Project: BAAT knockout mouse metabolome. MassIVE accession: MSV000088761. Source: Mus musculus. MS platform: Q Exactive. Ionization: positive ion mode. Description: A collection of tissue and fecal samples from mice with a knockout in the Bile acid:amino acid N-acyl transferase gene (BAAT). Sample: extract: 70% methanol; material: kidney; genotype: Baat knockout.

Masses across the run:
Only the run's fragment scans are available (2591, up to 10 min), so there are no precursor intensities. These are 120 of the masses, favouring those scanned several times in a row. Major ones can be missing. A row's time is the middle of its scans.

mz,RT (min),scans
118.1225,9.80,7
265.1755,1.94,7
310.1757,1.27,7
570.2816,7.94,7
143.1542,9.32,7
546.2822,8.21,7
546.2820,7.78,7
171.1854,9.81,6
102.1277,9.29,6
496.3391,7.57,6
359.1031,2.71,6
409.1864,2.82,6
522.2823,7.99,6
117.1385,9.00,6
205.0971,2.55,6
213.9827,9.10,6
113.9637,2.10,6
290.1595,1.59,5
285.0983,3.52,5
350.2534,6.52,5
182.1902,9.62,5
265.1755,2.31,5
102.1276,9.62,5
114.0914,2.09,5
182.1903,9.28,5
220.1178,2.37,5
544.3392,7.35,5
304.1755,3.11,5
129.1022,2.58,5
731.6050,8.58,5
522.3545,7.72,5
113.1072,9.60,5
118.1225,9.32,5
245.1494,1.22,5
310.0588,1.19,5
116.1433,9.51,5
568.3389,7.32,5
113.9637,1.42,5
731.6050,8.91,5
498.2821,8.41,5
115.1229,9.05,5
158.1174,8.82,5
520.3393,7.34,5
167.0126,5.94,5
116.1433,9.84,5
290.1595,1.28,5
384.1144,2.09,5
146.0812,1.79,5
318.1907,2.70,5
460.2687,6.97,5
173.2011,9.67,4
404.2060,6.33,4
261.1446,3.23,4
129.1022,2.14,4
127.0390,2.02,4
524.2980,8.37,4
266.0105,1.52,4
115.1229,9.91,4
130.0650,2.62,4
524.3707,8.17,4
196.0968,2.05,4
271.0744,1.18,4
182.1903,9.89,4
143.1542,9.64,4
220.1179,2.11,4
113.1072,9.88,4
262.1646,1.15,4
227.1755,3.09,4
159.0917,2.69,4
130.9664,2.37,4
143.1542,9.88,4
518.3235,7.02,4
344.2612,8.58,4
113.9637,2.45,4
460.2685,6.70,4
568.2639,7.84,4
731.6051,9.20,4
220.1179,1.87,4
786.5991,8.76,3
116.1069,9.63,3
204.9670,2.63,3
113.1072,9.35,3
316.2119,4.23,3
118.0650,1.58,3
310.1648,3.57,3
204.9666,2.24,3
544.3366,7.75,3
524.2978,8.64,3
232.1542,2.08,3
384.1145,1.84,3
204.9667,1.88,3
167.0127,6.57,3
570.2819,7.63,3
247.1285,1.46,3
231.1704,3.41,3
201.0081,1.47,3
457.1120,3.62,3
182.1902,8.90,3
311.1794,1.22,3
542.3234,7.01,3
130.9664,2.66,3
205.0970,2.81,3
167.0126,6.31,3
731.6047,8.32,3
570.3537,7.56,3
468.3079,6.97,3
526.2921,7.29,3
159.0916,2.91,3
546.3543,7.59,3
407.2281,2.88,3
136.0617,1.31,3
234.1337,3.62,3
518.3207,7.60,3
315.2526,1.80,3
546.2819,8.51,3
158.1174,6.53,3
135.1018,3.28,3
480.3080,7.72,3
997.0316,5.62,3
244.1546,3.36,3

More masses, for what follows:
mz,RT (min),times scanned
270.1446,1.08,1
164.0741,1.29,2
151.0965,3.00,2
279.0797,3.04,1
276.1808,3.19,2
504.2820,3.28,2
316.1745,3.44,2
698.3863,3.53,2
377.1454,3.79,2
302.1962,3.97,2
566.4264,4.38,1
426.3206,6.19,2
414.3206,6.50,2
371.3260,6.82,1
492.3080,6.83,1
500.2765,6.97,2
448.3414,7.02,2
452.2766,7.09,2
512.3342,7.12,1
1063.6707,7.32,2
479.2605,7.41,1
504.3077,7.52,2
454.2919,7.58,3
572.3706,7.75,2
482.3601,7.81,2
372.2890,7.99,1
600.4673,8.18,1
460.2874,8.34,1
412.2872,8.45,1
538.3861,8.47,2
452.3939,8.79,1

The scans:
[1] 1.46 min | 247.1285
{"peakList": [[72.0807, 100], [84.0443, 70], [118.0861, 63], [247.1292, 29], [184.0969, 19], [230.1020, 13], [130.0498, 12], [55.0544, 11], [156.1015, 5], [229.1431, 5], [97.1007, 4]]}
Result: Likely gamma-glutamylvaline, CC(C)C(NC(=O)CCC(N)C(=O)O)C(=O)O (C10H18N2O5, [M+H]+).
Peak assignments: m/z 247.1292 C10H19N2O5+ precursor; m/z 230.1020 C10H16NO5+ (loss of NH3); m/z 184.0969 C9H14NO3+ (loss of CH5NO2); m/z 156.1015 C8H14NO2+ (loss of C2H5NO3); m/z 130.0498 C5H8NO3+ (*C(=O)CCC(N)C(=O)O); m/z 118.0861 C5H12NO2+ (*NC(C(=O)O)C(C)C); m/z 97.1007 C7H13+; m/z 84.0443 C4H6NO+; m/z 72.0807 C4H10N+ valine immonium; m/z 55.0544 C4H7+
Ranked candidates for C10H18N2O5 [M+H]+: gamma-glutamylvaline, CC(C)C(NC(=O)CCC(N)C(=O)O)C(=O)O, p=0.71; 2-amino-5-[[(1S)-1-carboxybutyl]amino]-5-oxopentanoic acid, CCCC(NC(=O)CCC(N)C(=O)O)C(=O)O, p=0.04; other, p=0.25

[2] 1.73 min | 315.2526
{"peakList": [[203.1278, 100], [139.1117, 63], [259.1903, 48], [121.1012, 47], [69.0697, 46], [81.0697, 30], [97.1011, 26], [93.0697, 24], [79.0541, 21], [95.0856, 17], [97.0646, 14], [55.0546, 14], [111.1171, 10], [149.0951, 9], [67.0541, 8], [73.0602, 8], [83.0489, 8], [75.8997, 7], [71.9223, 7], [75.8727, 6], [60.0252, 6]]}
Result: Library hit: Dibutyl sebacate; C18H34O4; [M+H]+; CCCCOC(=O)CCCCCCCCC(=O)OCCCC. No standard was run, so an isomer is possible. Class: Fatty Acyls.
Peak assignments: m/z 259.1903 C14H27O4+ (*OC(=O)CCCCCCCCC(=O)OCCCC); m/z 203.1278 C10H19O4+; m/z 149.0951 C10H13O+; m/z 139.1117 C9H15O+; m/z 121.1012 C9H13+; m/z 111.1171 C8H15+; m/z 97.1011 C7H13+; m/z 97.0646 C6H9O+; m/z 95.0856 C7H11+; m/z 93.0697 C7H9+; m/z 83.0489 C5H7O+; m/z 81.0697 C6H9+; m/z 79.0541 C6H7+; m/z 69.0697 C5H9+; m/z 67.0541 C5H7+; m/z 55.0546 C4H7+

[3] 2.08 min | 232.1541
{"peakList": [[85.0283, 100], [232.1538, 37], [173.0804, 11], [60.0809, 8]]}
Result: C11H22NO4, seen as [M]+: CAR 4:0. The spectrum gives chain length, not branching or attachment site. (acylcarnitine).
Peak assignments: m/z 232.1538 C11H22NO4+ precursor; m/z 173.0804 C8H13O4+ (loss of C3H9N); m/z 85.0283 C4H5O2+; m/z 60.0809 C3H10N+

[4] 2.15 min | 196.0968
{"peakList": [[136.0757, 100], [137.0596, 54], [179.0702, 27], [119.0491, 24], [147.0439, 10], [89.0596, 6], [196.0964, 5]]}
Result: Tyrosine methyl ester, C10H13NO3, [M+H]+, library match (level 2). SMILES COC(=O)C(N)Cc1ccc(O)cc1. Class: Organic acids and derivatives / Carboxylic acids and derivatives.
Peak assignments: m/z 196.0964 C10H14NO3+ precursor; m/z 179.0702 C10H11O3+ (loss of NH3); m/z 147.0439 C9H7O2+; m/z 137.0596 C8H9O2+ (loss of C2H5NO); m/z 136.0757 C8H10NO+ tyrosine immonium; m/z 119.0491 C8H7O+ (loss of C2H7NO2)

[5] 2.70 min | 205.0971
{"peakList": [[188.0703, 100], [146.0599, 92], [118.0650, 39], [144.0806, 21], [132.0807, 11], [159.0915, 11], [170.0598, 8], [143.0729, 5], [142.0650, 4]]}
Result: C11H12N2O2, seen as [M+H]+. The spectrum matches Tryptophan, NC(Cc1c[nH]c2ccccc12)C(=O)O (MSI level 2). Stereochemistry is not determined. Belongs to Organoheterocyclic compounds / Indoles and derivatives.
Peak assignments: m/z 188.0703 C11H10NO2+ (loss of NH3); m/z 170.0598 C11H8NO+ (loss of H2O + NH3); m/z 159.0915 C10H11N2+ tryptophan immonium; m/z 146.0599 C9H8NO+ (loss of C2H5NO); m/z 144.0806 C10H10N+ (loss of CH3NO2); m/z 142.0650 C10H8N+ (loss of CH5NO2); m/z 132.0807 C9H10N+ (*Cc1c[nH]c2ccccc12); m/z 118.0650 C8H8N+ (*c1c[nH]c2ccccc12)

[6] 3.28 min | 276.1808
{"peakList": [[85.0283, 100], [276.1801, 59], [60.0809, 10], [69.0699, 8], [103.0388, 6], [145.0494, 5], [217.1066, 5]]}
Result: CAR 6:0;O, C13H25NO5, [M+H]+; acylcarnitine by its class-specific fragments.
Peak assignments: m/z 276.1801 C13H26NO5+ precursor; m/z 217.1066 C10H17O5+ (loss of C3H9N); m/z 145.0494 C6H9O4+; m/z 103.0388 C4H7O3+; m/z 85.0283 C4H5O2+; m/z 69.0699 C5H9+; m/z 60.0809 C3H10N+

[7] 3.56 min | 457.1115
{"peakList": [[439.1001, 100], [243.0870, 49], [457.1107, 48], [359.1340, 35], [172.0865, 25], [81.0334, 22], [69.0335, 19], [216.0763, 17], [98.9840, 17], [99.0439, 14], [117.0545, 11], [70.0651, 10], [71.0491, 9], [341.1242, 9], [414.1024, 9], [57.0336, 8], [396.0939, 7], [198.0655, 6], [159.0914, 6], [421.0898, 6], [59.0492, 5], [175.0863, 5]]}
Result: Putatively flavin mononucleotide (C17H21N4O9P, [M+H]+): Cc1cc2nc3c(=O)[nH]c(=O)nc-3n(CC(O)C(O)C(O)COP(=O)(O)O)c2cc1C. Class: Nucleosides, nucleotides, and analogues > Flavin nucleotides.
Peak assignments: m/z 457.1107 C17H22N4O9P+ precursor; m/z 439.1001 C17H20N4O8P+ (loss of H2O); m/z 421.0898 C17H18N4O7P+ (loss of 2 H2O); m/z 396.0939 C16H19N3O7P+ (loss of CH3NO2); m/z 359.1340 C17H19N4O5+ (loss of H3PO4); m/z 216.0763 C11H10N3O2+; m/z 172.0865 C10H10N3+; m/z 117.0545 C5H9O3+; m/z 99.0439 C5H7O2+; m/z 98.9840 H4O4P+; m/z 81.0334 C5H5O+; m/z 71.0491 C4H7O+; m/z 70.0651 C4H8N+; m/z 69.0335 C4H5O+; m/z 59.0492 C3H7O+; m/z 57.0336 C3H5O+

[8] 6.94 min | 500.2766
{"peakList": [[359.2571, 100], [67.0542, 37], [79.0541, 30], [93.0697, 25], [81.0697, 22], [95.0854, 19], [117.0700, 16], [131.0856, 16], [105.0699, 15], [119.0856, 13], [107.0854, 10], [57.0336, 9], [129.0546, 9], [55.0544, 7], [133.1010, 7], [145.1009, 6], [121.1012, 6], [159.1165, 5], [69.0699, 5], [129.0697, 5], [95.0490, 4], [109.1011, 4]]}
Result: [M+H]+ of LPE 20:5, C25H42NO7P (rule-based lipid annotation). Double-bond position and branching are not determined.
Peak assignments: m/z 359.2571 C23H35O3+; m/z 159.1165 C12H15+; m/z 145.1009 C11H13+; m/z 133.1010 C10H13+; m/z 131.0856 C10H11+; m/z 129.0697 C10H9+; m/z 129.0546 C6H9O3+; m/z 121.1012 C9H13+; m/z 119.0856 C9H11+; m/z 117.0700 C9H9+; m/z 109.1011 C8H13+; m/z 107.0854 C8H11+; m/z 105.0699 C8H9+; m/z 95.0854 C7H11+; m/z 95.0490 C6H7O+; m/z 93.0697 C7H9+; m/z 81.0697 C6H9+; m/z 79.0541 C6H7+; m/z 69.0699 C5H9+; m/z 67.0542 C5H7+; m/z 57.0336 C3H5O+; m/z 55.0544 C4H7+

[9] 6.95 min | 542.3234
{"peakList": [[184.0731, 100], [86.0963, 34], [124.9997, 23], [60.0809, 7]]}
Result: [M+H]+ of LPC 20:5, C28H48NO7P (rule-based lipid annotation).
Peak assignments: m/z 184.0731 C5H15NO4P+; m/z 124.9997 C2H6O4P+; m/z 86.0963 C5H12N+; m/z 60.0809 C3H10N+

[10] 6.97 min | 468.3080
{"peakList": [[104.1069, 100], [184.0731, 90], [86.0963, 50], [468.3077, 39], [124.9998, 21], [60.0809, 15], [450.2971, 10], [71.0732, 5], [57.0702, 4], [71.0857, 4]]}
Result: LPC 14:0, C22H46NO7P, [M+H]+; lysophosphatidylcholine by its class-specific fragments. Branching and the place of the chain on the backbone are not determined.
Peak assignments: m/z 468.3077 C22H47NO7P+ precursor; m/z 450.2971 C22H45NO6P+ (loss of H2O); m/z 184.0731 C5H15NO4P+; m/z 124.9998 C2H6O4P+; m/z 104.1069 C5H14NO+; m/z 86.0963 C5H12N+; m/z 71.0857 C5H11+; m/z 60.0809 C3H10N+; m/z 57.0702 C4H9+

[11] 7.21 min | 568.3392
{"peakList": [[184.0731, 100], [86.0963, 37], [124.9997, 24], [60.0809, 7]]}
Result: [M+H]+ of LPC 22:6, C30H50NO7P (rule-based lipid annotation). The chain is known only by its carbons and double bonds.
Peak assignments: m/z 184.0731 C5H15NO4P+; m/z 124.9997 C2H6O4P+; m/z 86.0963 C5H12N+; m/z 60.0809 C3H10N+

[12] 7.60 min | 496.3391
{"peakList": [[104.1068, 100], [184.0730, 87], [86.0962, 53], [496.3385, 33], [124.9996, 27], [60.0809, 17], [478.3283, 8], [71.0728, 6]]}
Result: Fragments are those of a lysophosphatidylcholine. Mass fits LPC 16:0, C24H50NO7P, as [M+H]+.
Peak assignments: m/z 496.3385 C24H51NO7P+ precursor; m/z 478.3283 C24H49NO6P+ (loss of H2O); m/z 184.0730 C5H15NO4P+; m/z 124.9996 C2H6O4P+; m/z 104.1068 C5H14NO+; m/z 86.0962 C5H12N+; m/z 60.0809 C3H10N+

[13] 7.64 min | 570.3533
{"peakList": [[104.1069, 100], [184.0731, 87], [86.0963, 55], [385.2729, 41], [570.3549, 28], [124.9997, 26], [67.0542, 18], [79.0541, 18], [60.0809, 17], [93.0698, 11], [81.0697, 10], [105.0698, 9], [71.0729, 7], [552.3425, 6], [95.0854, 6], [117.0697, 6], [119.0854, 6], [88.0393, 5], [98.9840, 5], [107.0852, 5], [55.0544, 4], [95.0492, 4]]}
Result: lysophosphatidylcholine; LPC 22:5; C30H52NO7P; [M+H]+. The chain is known only by its carbons and double bonds.
Peak assignments: m/z 570.3549 C30H53NO7P+ precursor; m/z 552.3425 C30H51NO6P+ (loss of H2O); m/z 385.2729 C25H37O3+; m/z 184.0731 C5H15NO4P+; m/z 124.9997 C2H6O4P+; m/z 119.0854 C9H11+; m/z 117.0697 C9H9+; m/z 107.0852 C8H11+; m/z 105.0698 C8H9+; m/z 104.1069 C5H14NO+; m/z 98.9840 H4O4P+; m/z 95.0854 C7H11+; m/z 95.0492 C6H7O+; m/z 93.0698 C7H9+; m/z 88.0393 C3H6NO2+; m/z 86.0963 C5H12N+; m/z 81.0697 C6H9+; m/z 79.0541 C6H7+; m/z 67.0542 C5H7+; m/z 60.0809 C3H10N+; m/z 55.0544 C4H7+

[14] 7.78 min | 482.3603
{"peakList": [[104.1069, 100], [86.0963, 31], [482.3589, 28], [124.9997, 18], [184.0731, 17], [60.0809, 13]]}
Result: LPC O-16:0, C24H52NO6P, [M+H]+ (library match). The spectrum gives chain length, not branching or attachment site.
Peak assignments: m/z 482.3589 C24H53NO6P+ precursor; m/z 184.0731 C5H15NO4P+; m/z 124.9997 C2H6O4P+; m/z 104.1069 C5H14NO+; m/z 86.0963 C5H12N+; m/z 60.0809 C3H10N+

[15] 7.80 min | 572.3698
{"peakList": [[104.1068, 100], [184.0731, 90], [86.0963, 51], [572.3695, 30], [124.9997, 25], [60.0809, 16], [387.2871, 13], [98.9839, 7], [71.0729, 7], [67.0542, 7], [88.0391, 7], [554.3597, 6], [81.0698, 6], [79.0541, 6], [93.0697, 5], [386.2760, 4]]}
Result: [M+H]+ of LPC 22:4, C30H54NO7P (rule-based lipid annotation). Double-bond position and branching are not determined.
Peak assignments: m/z 572.3695 C30H55NO7P+ precursor; m/z 554.3597 C30H53NO6P+ (loss of H2O); m/z 184.0731 C5H15NO4P+; m/z 124.9997 C2H6O4P+; m/z 104.1068 C5H14NO+; m/z 98.9839 H4O4P+; m/z 93.0697 C7H9+; m/z 88.0391 C3H6NO2+; m/z 86.0963 C5H12N+; m/z 81.0698 C6H9+; m/z 79.0541 C6H7+; m/z 67.0542 C5H7+; m/z 60.0809 C3H10N+

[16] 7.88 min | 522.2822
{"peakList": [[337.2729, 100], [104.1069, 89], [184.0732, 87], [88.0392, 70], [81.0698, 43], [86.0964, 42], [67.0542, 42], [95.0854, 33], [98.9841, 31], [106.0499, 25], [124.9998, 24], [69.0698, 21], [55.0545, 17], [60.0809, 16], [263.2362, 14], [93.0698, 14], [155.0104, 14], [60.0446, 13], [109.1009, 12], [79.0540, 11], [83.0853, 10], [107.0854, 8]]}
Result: Probably LPS 18:2, C24H44NO9P, as [M+H]+. This scan alone may not settle the call.
Peak assignments: m/z 337.2729 C21H37O3+; m/z 263.2362 C18H31O+; m/z 184.0732 C5H15NO4P+; m/z 155.0104 C3H8O5P+; m/z 124.9998 C2H6O4P+; m/z 109.1009 C8H13+; m/z 107.0854 C8H11+; m/z 106.0499 C3H8NO3+; m/z 104.1069 C5H14NO+; m/z 98.9841 H4O4P+; m/z 95.0854 C7H11+; m/z 93.0698 C7H9+; m/z 88.0392 C3H6NO2+; m/z 86.0964 C5H12N+; m/z 83.0853 C6H11+; m/z 81.0698 C6H9+; m/z 79.0540 C6H7+; m/z 69.0698 C5H9+; m/z 67.0542 C5H7+; m/z 60.0809 C3H10N+; m/z 60.0446 C2H6NO+; m/z 55.0545 C4H7+

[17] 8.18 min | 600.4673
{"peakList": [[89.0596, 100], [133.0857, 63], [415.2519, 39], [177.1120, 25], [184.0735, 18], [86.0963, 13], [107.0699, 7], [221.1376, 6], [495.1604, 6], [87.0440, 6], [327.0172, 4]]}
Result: Likely Polidocanol, CCCCCCCCCCCCOCCOCCOCCOCCOCCOCCOCCOCCOCCO or a close isomer (C30H62O10, [M+NH4]+). Likely class: Organooxygen compounds.
Peak assignments: m/z 415.2519 C18H39O10+; m/z 221.1376 C10H21O5+; m/z 177.1120 C8H17O4+; m/z 133.0857 C6H13O3+; m/z 107.0699 C4H11O3+; m/z 89.0596 C4H9O2+; m/z 87.0440 C4H7O2+

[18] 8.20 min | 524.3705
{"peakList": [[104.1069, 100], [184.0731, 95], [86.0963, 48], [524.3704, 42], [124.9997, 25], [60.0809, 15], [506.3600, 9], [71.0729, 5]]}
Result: Fragments are those of a lysophosphatidylcholine. Mass fits LPC 18:0, C26H54NO7P, as [M+H]+.
Peak assignments: m/z 524.3704 C26H55NO7P+ precursor; m/z 506.3600 C26H53NO6P+ (loss of H2O); m/z 184.0731 C5H15NO4P+; m/z 124.9997 C2H6O4P+; m/z 104.1069 C5H14NO+; m/z 86.0963 C5H12N+; m/z 60.0809 C3H10N+

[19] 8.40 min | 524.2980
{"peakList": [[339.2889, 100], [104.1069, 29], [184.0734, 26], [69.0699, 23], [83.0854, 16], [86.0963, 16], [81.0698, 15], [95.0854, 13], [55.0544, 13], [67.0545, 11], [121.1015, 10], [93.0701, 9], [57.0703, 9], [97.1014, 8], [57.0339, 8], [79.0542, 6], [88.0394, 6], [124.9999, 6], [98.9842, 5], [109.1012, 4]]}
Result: Lipid LPS 18:1 (C24H46NO9P, [M+H]+); chains and positions are not fixed.
Peak assignments: m/z 339.2889 C21H39O3+; m/z 184.0734 C5H15NO4P+; m/z 124.9999 C2H6O4P+; m/z 121.1015 C9H13+; m/z 109.1012 C8H13+; m/z 104.1069 C5H14NO+; m/z 98.9842 H4O4P+; m/z 97.1014 C7H13+; m/z 95.0854 C7H11+; m/z 93.0701 C7H9+; m/z 88.0394 C3H6NO2+; m/z 86.0963 C5H12N+; m/z 83.0854 C6H11+; m/z 81.0698 C6H9+; m/z 79.0542 C6H7+; m/z 69.0699 C5H9+; m/z 67.0545 C5H7+; m/z 57.0703 C4H9+; m/z 57.0339 C3H5O+; m/z 55.0544 C4H7+

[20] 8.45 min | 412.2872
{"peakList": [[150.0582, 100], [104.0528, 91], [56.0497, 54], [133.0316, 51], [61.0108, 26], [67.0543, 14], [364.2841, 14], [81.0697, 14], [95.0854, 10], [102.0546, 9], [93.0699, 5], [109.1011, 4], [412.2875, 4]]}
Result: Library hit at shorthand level: FA 18:2 amide of methionine | C23H41NO3S | [M+H]+. Double-bond position and branching are not determined.
Peak assignments: m/z 412.2875 C23H42NO3S+ precursor; m/z 364.2841 C22H38NO3+ (loss of CH4S); m/z 150.0582 C5H12NO2S+; m/z 133.0316 C5H9O2S+; m/z 109.1011 C8H13+; m/z 104.0528 C4H10NS+; m/z 102.0546 C4H8NO2+; m/z 95.0854 C7H11+; m/z 93.0699 C7H9+; m/z 81.0697 C6H9+; m/z 67.0543 C5H7+; m/z 61.0108 C2H5S+; m/z 56.0497 C3H6N+

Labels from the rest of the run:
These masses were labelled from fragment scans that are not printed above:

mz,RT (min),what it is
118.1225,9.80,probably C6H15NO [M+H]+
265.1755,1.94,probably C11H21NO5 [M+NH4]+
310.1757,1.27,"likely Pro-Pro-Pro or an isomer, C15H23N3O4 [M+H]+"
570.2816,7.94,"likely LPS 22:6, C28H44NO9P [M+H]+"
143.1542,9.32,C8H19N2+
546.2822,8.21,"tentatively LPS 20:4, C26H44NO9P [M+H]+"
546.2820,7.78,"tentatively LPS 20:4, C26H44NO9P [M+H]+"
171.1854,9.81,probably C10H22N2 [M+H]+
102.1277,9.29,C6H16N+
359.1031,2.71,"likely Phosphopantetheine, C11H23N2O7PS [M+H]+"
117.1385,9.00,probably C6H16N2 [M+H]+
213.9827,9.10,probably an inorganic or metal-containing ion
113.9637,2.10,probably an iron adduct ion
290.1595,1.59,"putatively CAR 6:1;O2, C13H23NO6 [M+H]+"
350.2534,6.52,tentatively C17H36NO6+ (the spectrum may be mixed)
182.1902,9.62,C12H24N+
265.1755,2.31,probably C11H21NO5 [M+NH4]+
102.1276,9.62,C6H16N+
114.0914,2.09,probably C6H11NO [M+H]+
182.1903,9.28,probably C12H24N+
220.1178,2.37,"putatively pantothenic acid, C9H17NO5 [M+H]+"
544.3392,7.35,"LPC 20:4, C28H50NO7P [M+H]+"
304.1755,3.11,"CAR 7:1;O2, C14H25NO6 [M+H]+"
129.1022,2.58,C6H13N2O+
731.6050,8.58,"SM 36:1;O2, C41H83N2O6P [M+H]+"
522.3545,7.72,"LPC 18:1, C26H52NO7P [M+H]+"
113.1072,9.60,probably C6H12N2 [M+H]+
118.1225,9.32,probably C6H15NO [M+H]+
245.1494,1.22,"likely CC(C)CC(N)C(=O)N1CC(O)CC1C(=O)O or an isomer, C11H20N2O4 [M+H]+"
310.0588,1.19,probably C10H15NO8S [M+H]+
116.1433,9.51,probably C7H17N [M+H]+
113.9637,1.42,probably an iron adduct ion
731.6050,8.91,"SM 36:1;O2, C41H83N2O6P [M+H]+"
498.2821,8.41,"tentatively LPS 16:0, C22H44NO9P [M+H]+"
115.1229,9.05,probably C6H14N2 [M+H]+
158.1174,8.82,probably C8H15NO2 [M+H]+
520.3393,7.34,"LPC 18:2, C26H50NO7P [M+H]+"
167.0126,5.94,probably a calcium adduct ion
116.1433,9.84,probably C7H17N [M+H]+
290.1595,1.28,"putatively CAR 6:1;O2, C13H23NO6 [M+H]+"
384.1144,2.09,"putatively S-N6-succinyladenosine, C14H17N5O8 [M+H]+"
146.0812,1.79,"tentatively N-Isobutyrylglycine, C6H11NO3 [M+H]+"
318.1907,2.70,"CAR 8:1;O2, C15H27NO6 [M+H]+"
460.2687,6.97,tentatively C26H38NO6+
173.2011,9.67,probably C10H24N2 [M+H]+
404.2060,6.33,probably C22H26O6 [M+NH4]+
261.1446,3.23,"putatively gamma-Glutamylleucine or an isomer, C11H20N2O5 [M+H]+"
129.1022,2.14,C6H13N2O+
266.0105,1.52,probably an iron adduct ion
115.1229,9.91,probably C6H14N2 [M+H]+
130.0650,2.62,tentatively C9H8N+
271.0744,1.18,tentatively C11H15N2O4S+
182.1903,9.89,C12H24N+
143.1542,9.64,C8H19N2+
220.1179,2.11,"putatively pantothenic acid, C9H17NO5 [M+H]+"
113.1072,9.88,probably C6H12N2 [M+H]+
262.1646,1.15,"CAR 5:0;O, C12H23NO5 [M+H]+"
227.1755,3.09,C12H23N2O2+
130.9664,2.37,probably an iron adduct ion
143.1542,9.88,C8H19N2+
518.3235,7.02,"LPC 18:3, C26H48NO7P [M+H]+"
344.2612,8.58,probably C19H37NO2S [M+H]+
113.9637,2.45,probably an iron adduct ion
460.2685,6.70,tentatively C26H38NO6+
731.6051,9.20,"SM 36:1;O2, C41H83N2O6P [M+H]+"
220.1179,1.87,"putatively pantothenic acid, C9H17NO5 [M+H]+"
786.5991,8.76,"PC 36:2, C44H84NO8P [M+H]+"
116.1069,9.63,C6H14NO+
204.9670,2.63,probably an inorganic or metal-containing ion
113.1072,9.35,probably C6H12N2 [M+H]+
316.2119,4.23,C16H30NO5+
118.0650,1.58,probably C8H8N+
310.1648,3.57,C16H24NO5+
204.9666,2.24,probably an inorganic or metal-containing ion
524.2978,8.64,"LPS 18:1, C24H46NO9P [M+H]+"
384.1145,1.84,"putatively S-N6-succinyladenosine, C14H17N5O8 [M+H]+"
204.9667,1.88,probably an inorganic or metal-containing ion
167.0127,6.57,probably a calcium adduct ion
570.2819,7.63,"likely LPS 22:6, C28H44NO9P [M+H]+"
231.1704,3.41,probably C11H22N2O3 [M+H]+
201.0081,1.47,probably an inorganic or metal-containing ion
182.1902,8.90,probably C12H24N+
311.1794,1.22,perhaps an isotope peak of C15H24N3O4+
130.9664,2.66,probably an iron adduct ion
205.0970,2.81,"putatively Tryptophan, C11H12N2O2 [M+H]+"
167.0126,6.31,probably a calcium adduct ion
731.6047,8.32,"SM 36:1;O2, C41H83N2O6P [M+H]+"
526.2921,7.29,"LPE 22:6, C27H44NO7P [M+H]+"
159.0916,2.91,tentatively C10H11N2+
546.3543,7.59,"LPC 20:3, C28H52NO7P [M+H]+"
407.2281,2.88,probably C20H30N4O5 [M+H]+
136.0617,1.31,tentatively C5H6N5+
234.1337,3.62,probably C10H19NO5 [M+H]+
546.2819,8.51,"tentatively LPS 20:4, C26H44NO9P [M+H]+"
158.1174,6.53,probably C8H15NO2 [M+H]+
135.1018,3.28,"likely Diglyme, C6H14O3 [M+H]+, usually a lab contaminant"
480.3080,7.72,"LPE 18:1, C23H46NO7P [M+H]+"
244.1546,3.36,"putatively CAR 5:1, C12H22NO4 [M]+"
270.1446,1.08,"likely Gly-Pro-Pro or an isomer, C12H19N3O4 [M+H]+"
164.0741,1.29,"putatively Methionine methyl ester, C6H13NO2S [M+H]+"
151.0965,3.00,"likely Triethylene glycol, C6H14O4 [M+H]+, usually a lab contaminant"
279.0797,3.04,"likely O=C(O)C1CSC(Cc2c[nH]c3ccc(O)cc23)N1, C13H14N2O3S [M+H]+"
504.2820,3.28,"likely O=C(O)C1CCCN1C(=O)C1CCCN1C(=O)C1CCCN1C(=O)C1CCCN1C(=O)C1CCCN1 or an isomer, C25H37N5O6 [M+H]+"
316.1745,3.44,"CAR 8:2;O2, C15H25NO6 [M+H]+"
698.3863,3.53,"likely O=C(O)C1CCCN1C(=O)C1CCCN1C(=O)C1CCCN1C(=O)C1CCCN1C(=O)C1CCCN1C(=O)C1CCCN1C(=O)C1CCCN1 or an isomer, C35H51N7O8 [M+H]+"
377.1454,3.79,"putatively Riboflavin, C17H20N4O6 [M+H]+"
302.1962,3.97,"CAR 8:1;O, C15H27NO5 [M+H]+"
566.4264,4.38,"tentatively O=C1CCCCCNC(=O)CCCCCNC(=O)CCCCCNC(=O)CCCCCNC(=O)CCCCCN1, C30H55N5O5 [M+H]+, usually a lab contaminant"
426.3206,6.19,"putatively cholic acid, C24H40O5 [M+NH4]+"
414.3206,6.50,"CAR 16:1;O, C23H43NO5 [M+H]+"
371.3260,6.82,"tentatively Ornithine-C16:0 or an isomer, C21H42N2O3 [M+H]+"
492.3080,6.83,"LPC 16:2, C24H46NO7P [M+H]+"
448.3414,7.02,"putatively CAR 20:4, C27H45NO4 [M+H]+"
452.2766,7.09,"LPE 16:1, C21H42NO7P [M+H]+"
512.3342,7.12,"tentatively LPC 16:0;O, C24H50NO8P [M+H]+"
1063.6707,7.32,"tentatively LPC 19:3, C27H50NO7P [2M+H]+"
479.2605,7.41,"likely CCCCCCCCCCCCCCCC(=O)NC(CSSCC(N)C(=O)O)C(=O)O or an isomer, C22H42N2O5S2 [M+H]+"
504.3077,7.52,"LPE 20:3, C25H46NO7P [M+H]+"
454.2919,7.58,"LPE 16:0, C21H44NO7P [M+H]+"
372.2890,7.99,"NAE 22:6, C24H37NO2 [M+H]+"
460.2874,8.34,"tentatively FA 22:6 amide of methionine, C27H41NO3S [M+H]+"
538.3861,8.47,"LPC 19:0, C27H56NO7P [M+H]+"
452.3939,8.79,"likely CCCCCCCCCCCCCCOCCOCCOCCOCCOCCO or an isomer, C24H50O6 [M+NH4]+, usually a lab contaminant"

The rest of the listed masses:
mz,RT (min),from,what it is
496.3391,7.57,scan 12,"LPC 16:0, C24H50NO7P [M+H]+"
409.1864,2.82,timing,probably [2M+H]+ of the molecule that gives 205.0970 (putatively Tryptophan)
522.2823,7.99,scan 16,"likely LPS 18:2, C24H44NO9P [M+H]+"
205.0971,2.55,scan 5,"putatively Tryptophan, C11H12N2O2 [M+H]+"
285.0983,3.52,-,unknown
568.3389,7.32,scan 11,"LPC 22:6, C30H50NO7P [M+H]+"
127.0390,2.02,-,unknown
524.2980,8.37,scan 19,"LPS 18:1, C24H46NO9P [M+H]+"
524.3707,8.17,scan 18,"LPC 18:0, C26H54NO7P [M+H]+"
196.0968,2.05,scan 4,"putatively Tyrosine methyl ester, C10H13NO3 [M+H]+"
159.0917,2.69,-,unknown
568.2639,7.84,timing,probably [M+Na]+ of the molecule that gives 546.2820 (tentatively LPS 20:4)
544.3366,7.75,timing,probably [M+Na]+ of the molecule that gives 522.3545 (LPC 18:1)
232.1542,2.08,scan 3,"putatively CAR 4:0, C11H22NO4 [M]+"
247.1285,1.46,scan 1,"likely gamma-glutamylvaline, C10H18N2O5 [M+H]+"
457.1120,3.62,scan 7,"putatively flavin mononucleotide, C17H21N4O9P [M+H]+"
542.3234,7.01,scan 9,"LPC 20:5, C28H48NO7P [M+H]+"
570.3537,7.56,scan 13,"LPC 22:5, C30H52NO7P [M+H]+"
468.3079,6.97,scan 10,"LPC 14:0, C22H46NO7P [M+H]+"
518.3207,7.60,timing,probably [M+Na]+ of the molecule that gives 496.3391 (LPC 16:0)
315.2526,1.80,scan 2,"putatively Dibutyl sebacate, C18H34O4 [M+H]+, usually a lab contaminant"
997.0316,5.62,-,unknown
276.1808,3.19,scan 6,"CAR 6:0;O, C13H25NO5 [M+H]+"
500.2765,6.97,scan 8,"LPE 20:5, C25H42NO7P [M+H]+"
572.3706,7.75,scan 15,"LPC 22:4, C30H54NO7P [M+H]+"
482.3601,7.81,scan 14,"putatively LPC O-16:0, C24H52NO6P [M+H]+"
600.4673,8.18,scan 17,"likely Polidocanol or an isomer, C30H62O10 [M+NH4]+, usually a lab contaminant"
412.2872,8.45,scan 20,"putatively FA 18:2 amide of methionine, C23H41NO3S [M+H]+"

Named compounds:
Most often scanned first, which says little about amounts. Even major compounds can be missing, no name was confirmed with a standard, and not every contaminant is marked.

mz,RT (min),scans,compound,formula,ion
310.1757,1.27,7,likely Pro-Pro-Pro or an isomer,C15H23N3O4,[M+H]+
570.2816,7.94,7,likely LPS 22:6,C28H44NO9P,[M+H]+
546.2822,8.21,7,tentatively LPS 20:4,C26H44NO9P,[M+H]+
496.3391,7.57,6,LPC 16:0,C24H50NO7P,[M+H]+
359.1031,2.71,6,likely Phosphopantetheine,C11H23N2O7PS,[M+H]+
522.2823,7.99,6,likely LPS 18:2,C24H44NO9P,[M+H]+
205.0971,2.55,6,putatively Tryptophan,C11H12N2O2,[M+H]+
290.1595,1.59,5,putatively CAR 6:1;O2,C13H23NO6,[M+H]+
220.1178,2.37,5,putatively pantothenic acid,C9H17NO5,[M+H]+
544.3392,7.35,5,LPC 20:4,C28H50NO7P,[M+H]+
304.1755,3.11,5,CAR 7:1;O2,C14H25NO6,[M+H]+
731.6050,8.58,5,SM 36:1;O2,C41H83N2O6P,[M+H]+
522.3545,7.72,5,LPC 18:1,C26H52NO7P,[M+H]+
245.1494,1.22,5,likely CC(C)CC(N)C(=O)N1CC(O)CC1C(=O)O or an isomer,C11H20N2O4,[M+H]+
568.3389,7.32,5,LPC 22:6,C30H50NO7P,[M+H]+
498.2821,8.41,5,tentatively LPS 16:0,C22H44NO9P,[M+H]+
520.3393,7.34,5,LPC 18:2,C26H50NO7P,[M+H]+
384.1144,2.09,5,putatively S-N6-succinyladenosine,C14H17N5O8,[M+H]+
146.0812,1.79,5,tentatively N-Isobutyrylglycine,C6H11NO3,[M+H]+
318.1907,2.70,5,CAR 8:1;O2,C15H27NO6,[M+H]+
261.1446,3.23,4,putatively gamma-Glutamylleucine or an isomer,C11H20N2O5,[M+H]+
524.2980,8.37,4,LPS 18:1,C24H46NO9P,[M+H]+
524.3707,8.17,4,LPC 18:0,C26H54NO7P,[M+H]+
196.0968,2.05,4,putatively Tyrosine methyl ester,C10H13NO3,[M+H]+
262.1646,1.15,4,CAR 5:0;O,C12H23NO5,[M+H]+
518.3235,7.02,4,LPC 18:3,C26H48NO7P,[M+H]+
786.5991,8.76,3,PC 36:2,C44H84NO8P,[M+H]+
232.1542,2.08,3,putatively CAR 4:0,C11H22NO4,[M]+
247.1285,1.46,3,likely gamma-glutamylvaline,C10H18N2O5,[M+H]+
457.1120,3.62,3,putatively flavin mononucleotide,C17H21N4O9P,[M+H]+
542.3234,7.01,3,LPC 20:5,C28H48NO7P,[M+H]+
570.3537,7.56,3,LPC 22:5,C30H52NO7P,[M+H]+
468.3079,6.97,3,LPC 14:0,C22H46NO7P,[M+H]+
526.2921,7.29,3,LPE 22:6,C27H44NO7P,[M+H]+
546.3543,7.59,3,LPC 20:3,C28H52NO7P,[M+H]+
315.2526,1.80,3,"putatively Dibutyl sebacate, usually a lab contaminant",C18H34O4,[M+H]+
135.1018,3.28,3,"likely Diglyme, usually a lab contaminant",C6H14O3,[M+H]+
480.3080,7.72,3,LPE 18:1,C23H46NO7P,[M+H]+
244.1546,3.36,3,putatively CAR 5:1,C12H22NO4,[M]+
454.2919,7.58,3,LPE 16:0,C21H44NO7P,[M+H]+
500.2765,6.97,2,LPE 20:5,C25H42NO7P,[M+H]+
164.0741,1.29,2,putatively Methionine methyl ester,C6H13NO2S,[M+H]+
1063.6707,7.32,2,tentatively LPC 19:3,C27H50NO7P,[2M+H]+
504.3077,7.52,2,LPE 20:3,C25H46NO7P,[M+H]+
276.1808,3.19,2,CAR 6:0;O,C13H25NO5,[M+H]+
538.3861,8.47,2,LPC 19:0,C27H56NO7P,[M+H]+
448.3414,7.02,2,putatively CAR 20:4,C27H45NO4,[M+H]+
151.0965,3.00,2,"likely Triethylene glycol, usually a lab contaminant",C6H14O4,[M+H]+
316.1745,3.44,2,CAR 8:2;O2,C15H25NO6,[M+H]+
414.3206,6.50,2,CAR 16:1;O,C23H43NO5,[M+H]+
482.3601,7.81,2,putatively LPC O-16:0,C24H52NO6P,[M+H]+
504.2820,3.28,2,likely O=C(O)C1CCCN1C(=O)C1CCCN1C(=O)C1CCCN1C(=O)C1CCCN1C(=O)C1CCCN1 or an isomer,C25H37N5O6,[M+H]+
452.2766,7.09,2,LPE 16:1,C21H42NO7P,[M+H]+
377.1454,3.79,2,putatively Riboflavin,C17H20N4O6,[M+H]+
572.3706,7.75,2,LPC 22:4,C30H54NO7P,[M+H]+
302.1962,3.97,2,CAR 8:1;O,C15H27NO5,[M+H]+
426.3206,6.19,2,putatively cholic acid,C24H40O5,[M+NH4]+
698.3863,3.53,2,likely O=C(O)C1CCCN1C(=O)C1CCCN1C(=O)C1CCCN1C(=O)C1CCCN1C(=O)C1CCCN1C(=O)C1CCCN1C(=O)C1CCCN1 or an isomer,C35H51N7O8,[M+H]+
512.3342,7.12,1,tentatively LPC 16:0;O,C24H50NO8P,[M+H]+
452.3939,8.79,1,"likely CCCCCCCCCCCCCCOCCOCCOCCOCCOCCO or an isomer, usually a lab contaminant",C24H50O6,[M+NH4]+
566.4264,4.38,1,"tentatively O=C1CCCCCNC(=O)CCCCCNC(=O)CCCCCNC(=O)CCCCCNC(=O)CCCCCN1, usually a lab contaminant",C30H55N5O5,[M+H]+
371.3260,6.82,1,tentatively Ornithine-C16:0 or an isomer,C21H42N2O3,[M+H]+
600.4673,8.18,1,"likely Polidocanol or an isomer, usually a lab contaminant",C30H62O10,[M+NH4]+
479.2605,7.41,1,likely CCCCCCCCCCCCCCCC(=O)NC(CSSCC(N)C(=O)O)C(=O)O or an isomer,C22H42N2O5S2,[M+H]+
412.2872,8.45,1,putatively FA 18:2 amide of methionine,C23H41NO3S,[M+H]+
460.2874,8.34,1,tentatively FA 22:6 amide of methionine,C27H41NO3S,[M+H]+
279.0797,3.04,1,likely O=C(O)C1CSC(Cc2c[nH]c3ccc(O)cc23)N1,C13H14N2O3S,[M+H]+
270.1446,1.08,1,likely Gly-Pro-Pro or an isomer,C12H19N3O4,[M+H]+
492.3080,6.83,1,LPC 16:2,C24H46NO7P,[M+H]+
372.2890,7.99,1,NAE 22:6,C24H37NO2,[M+H]+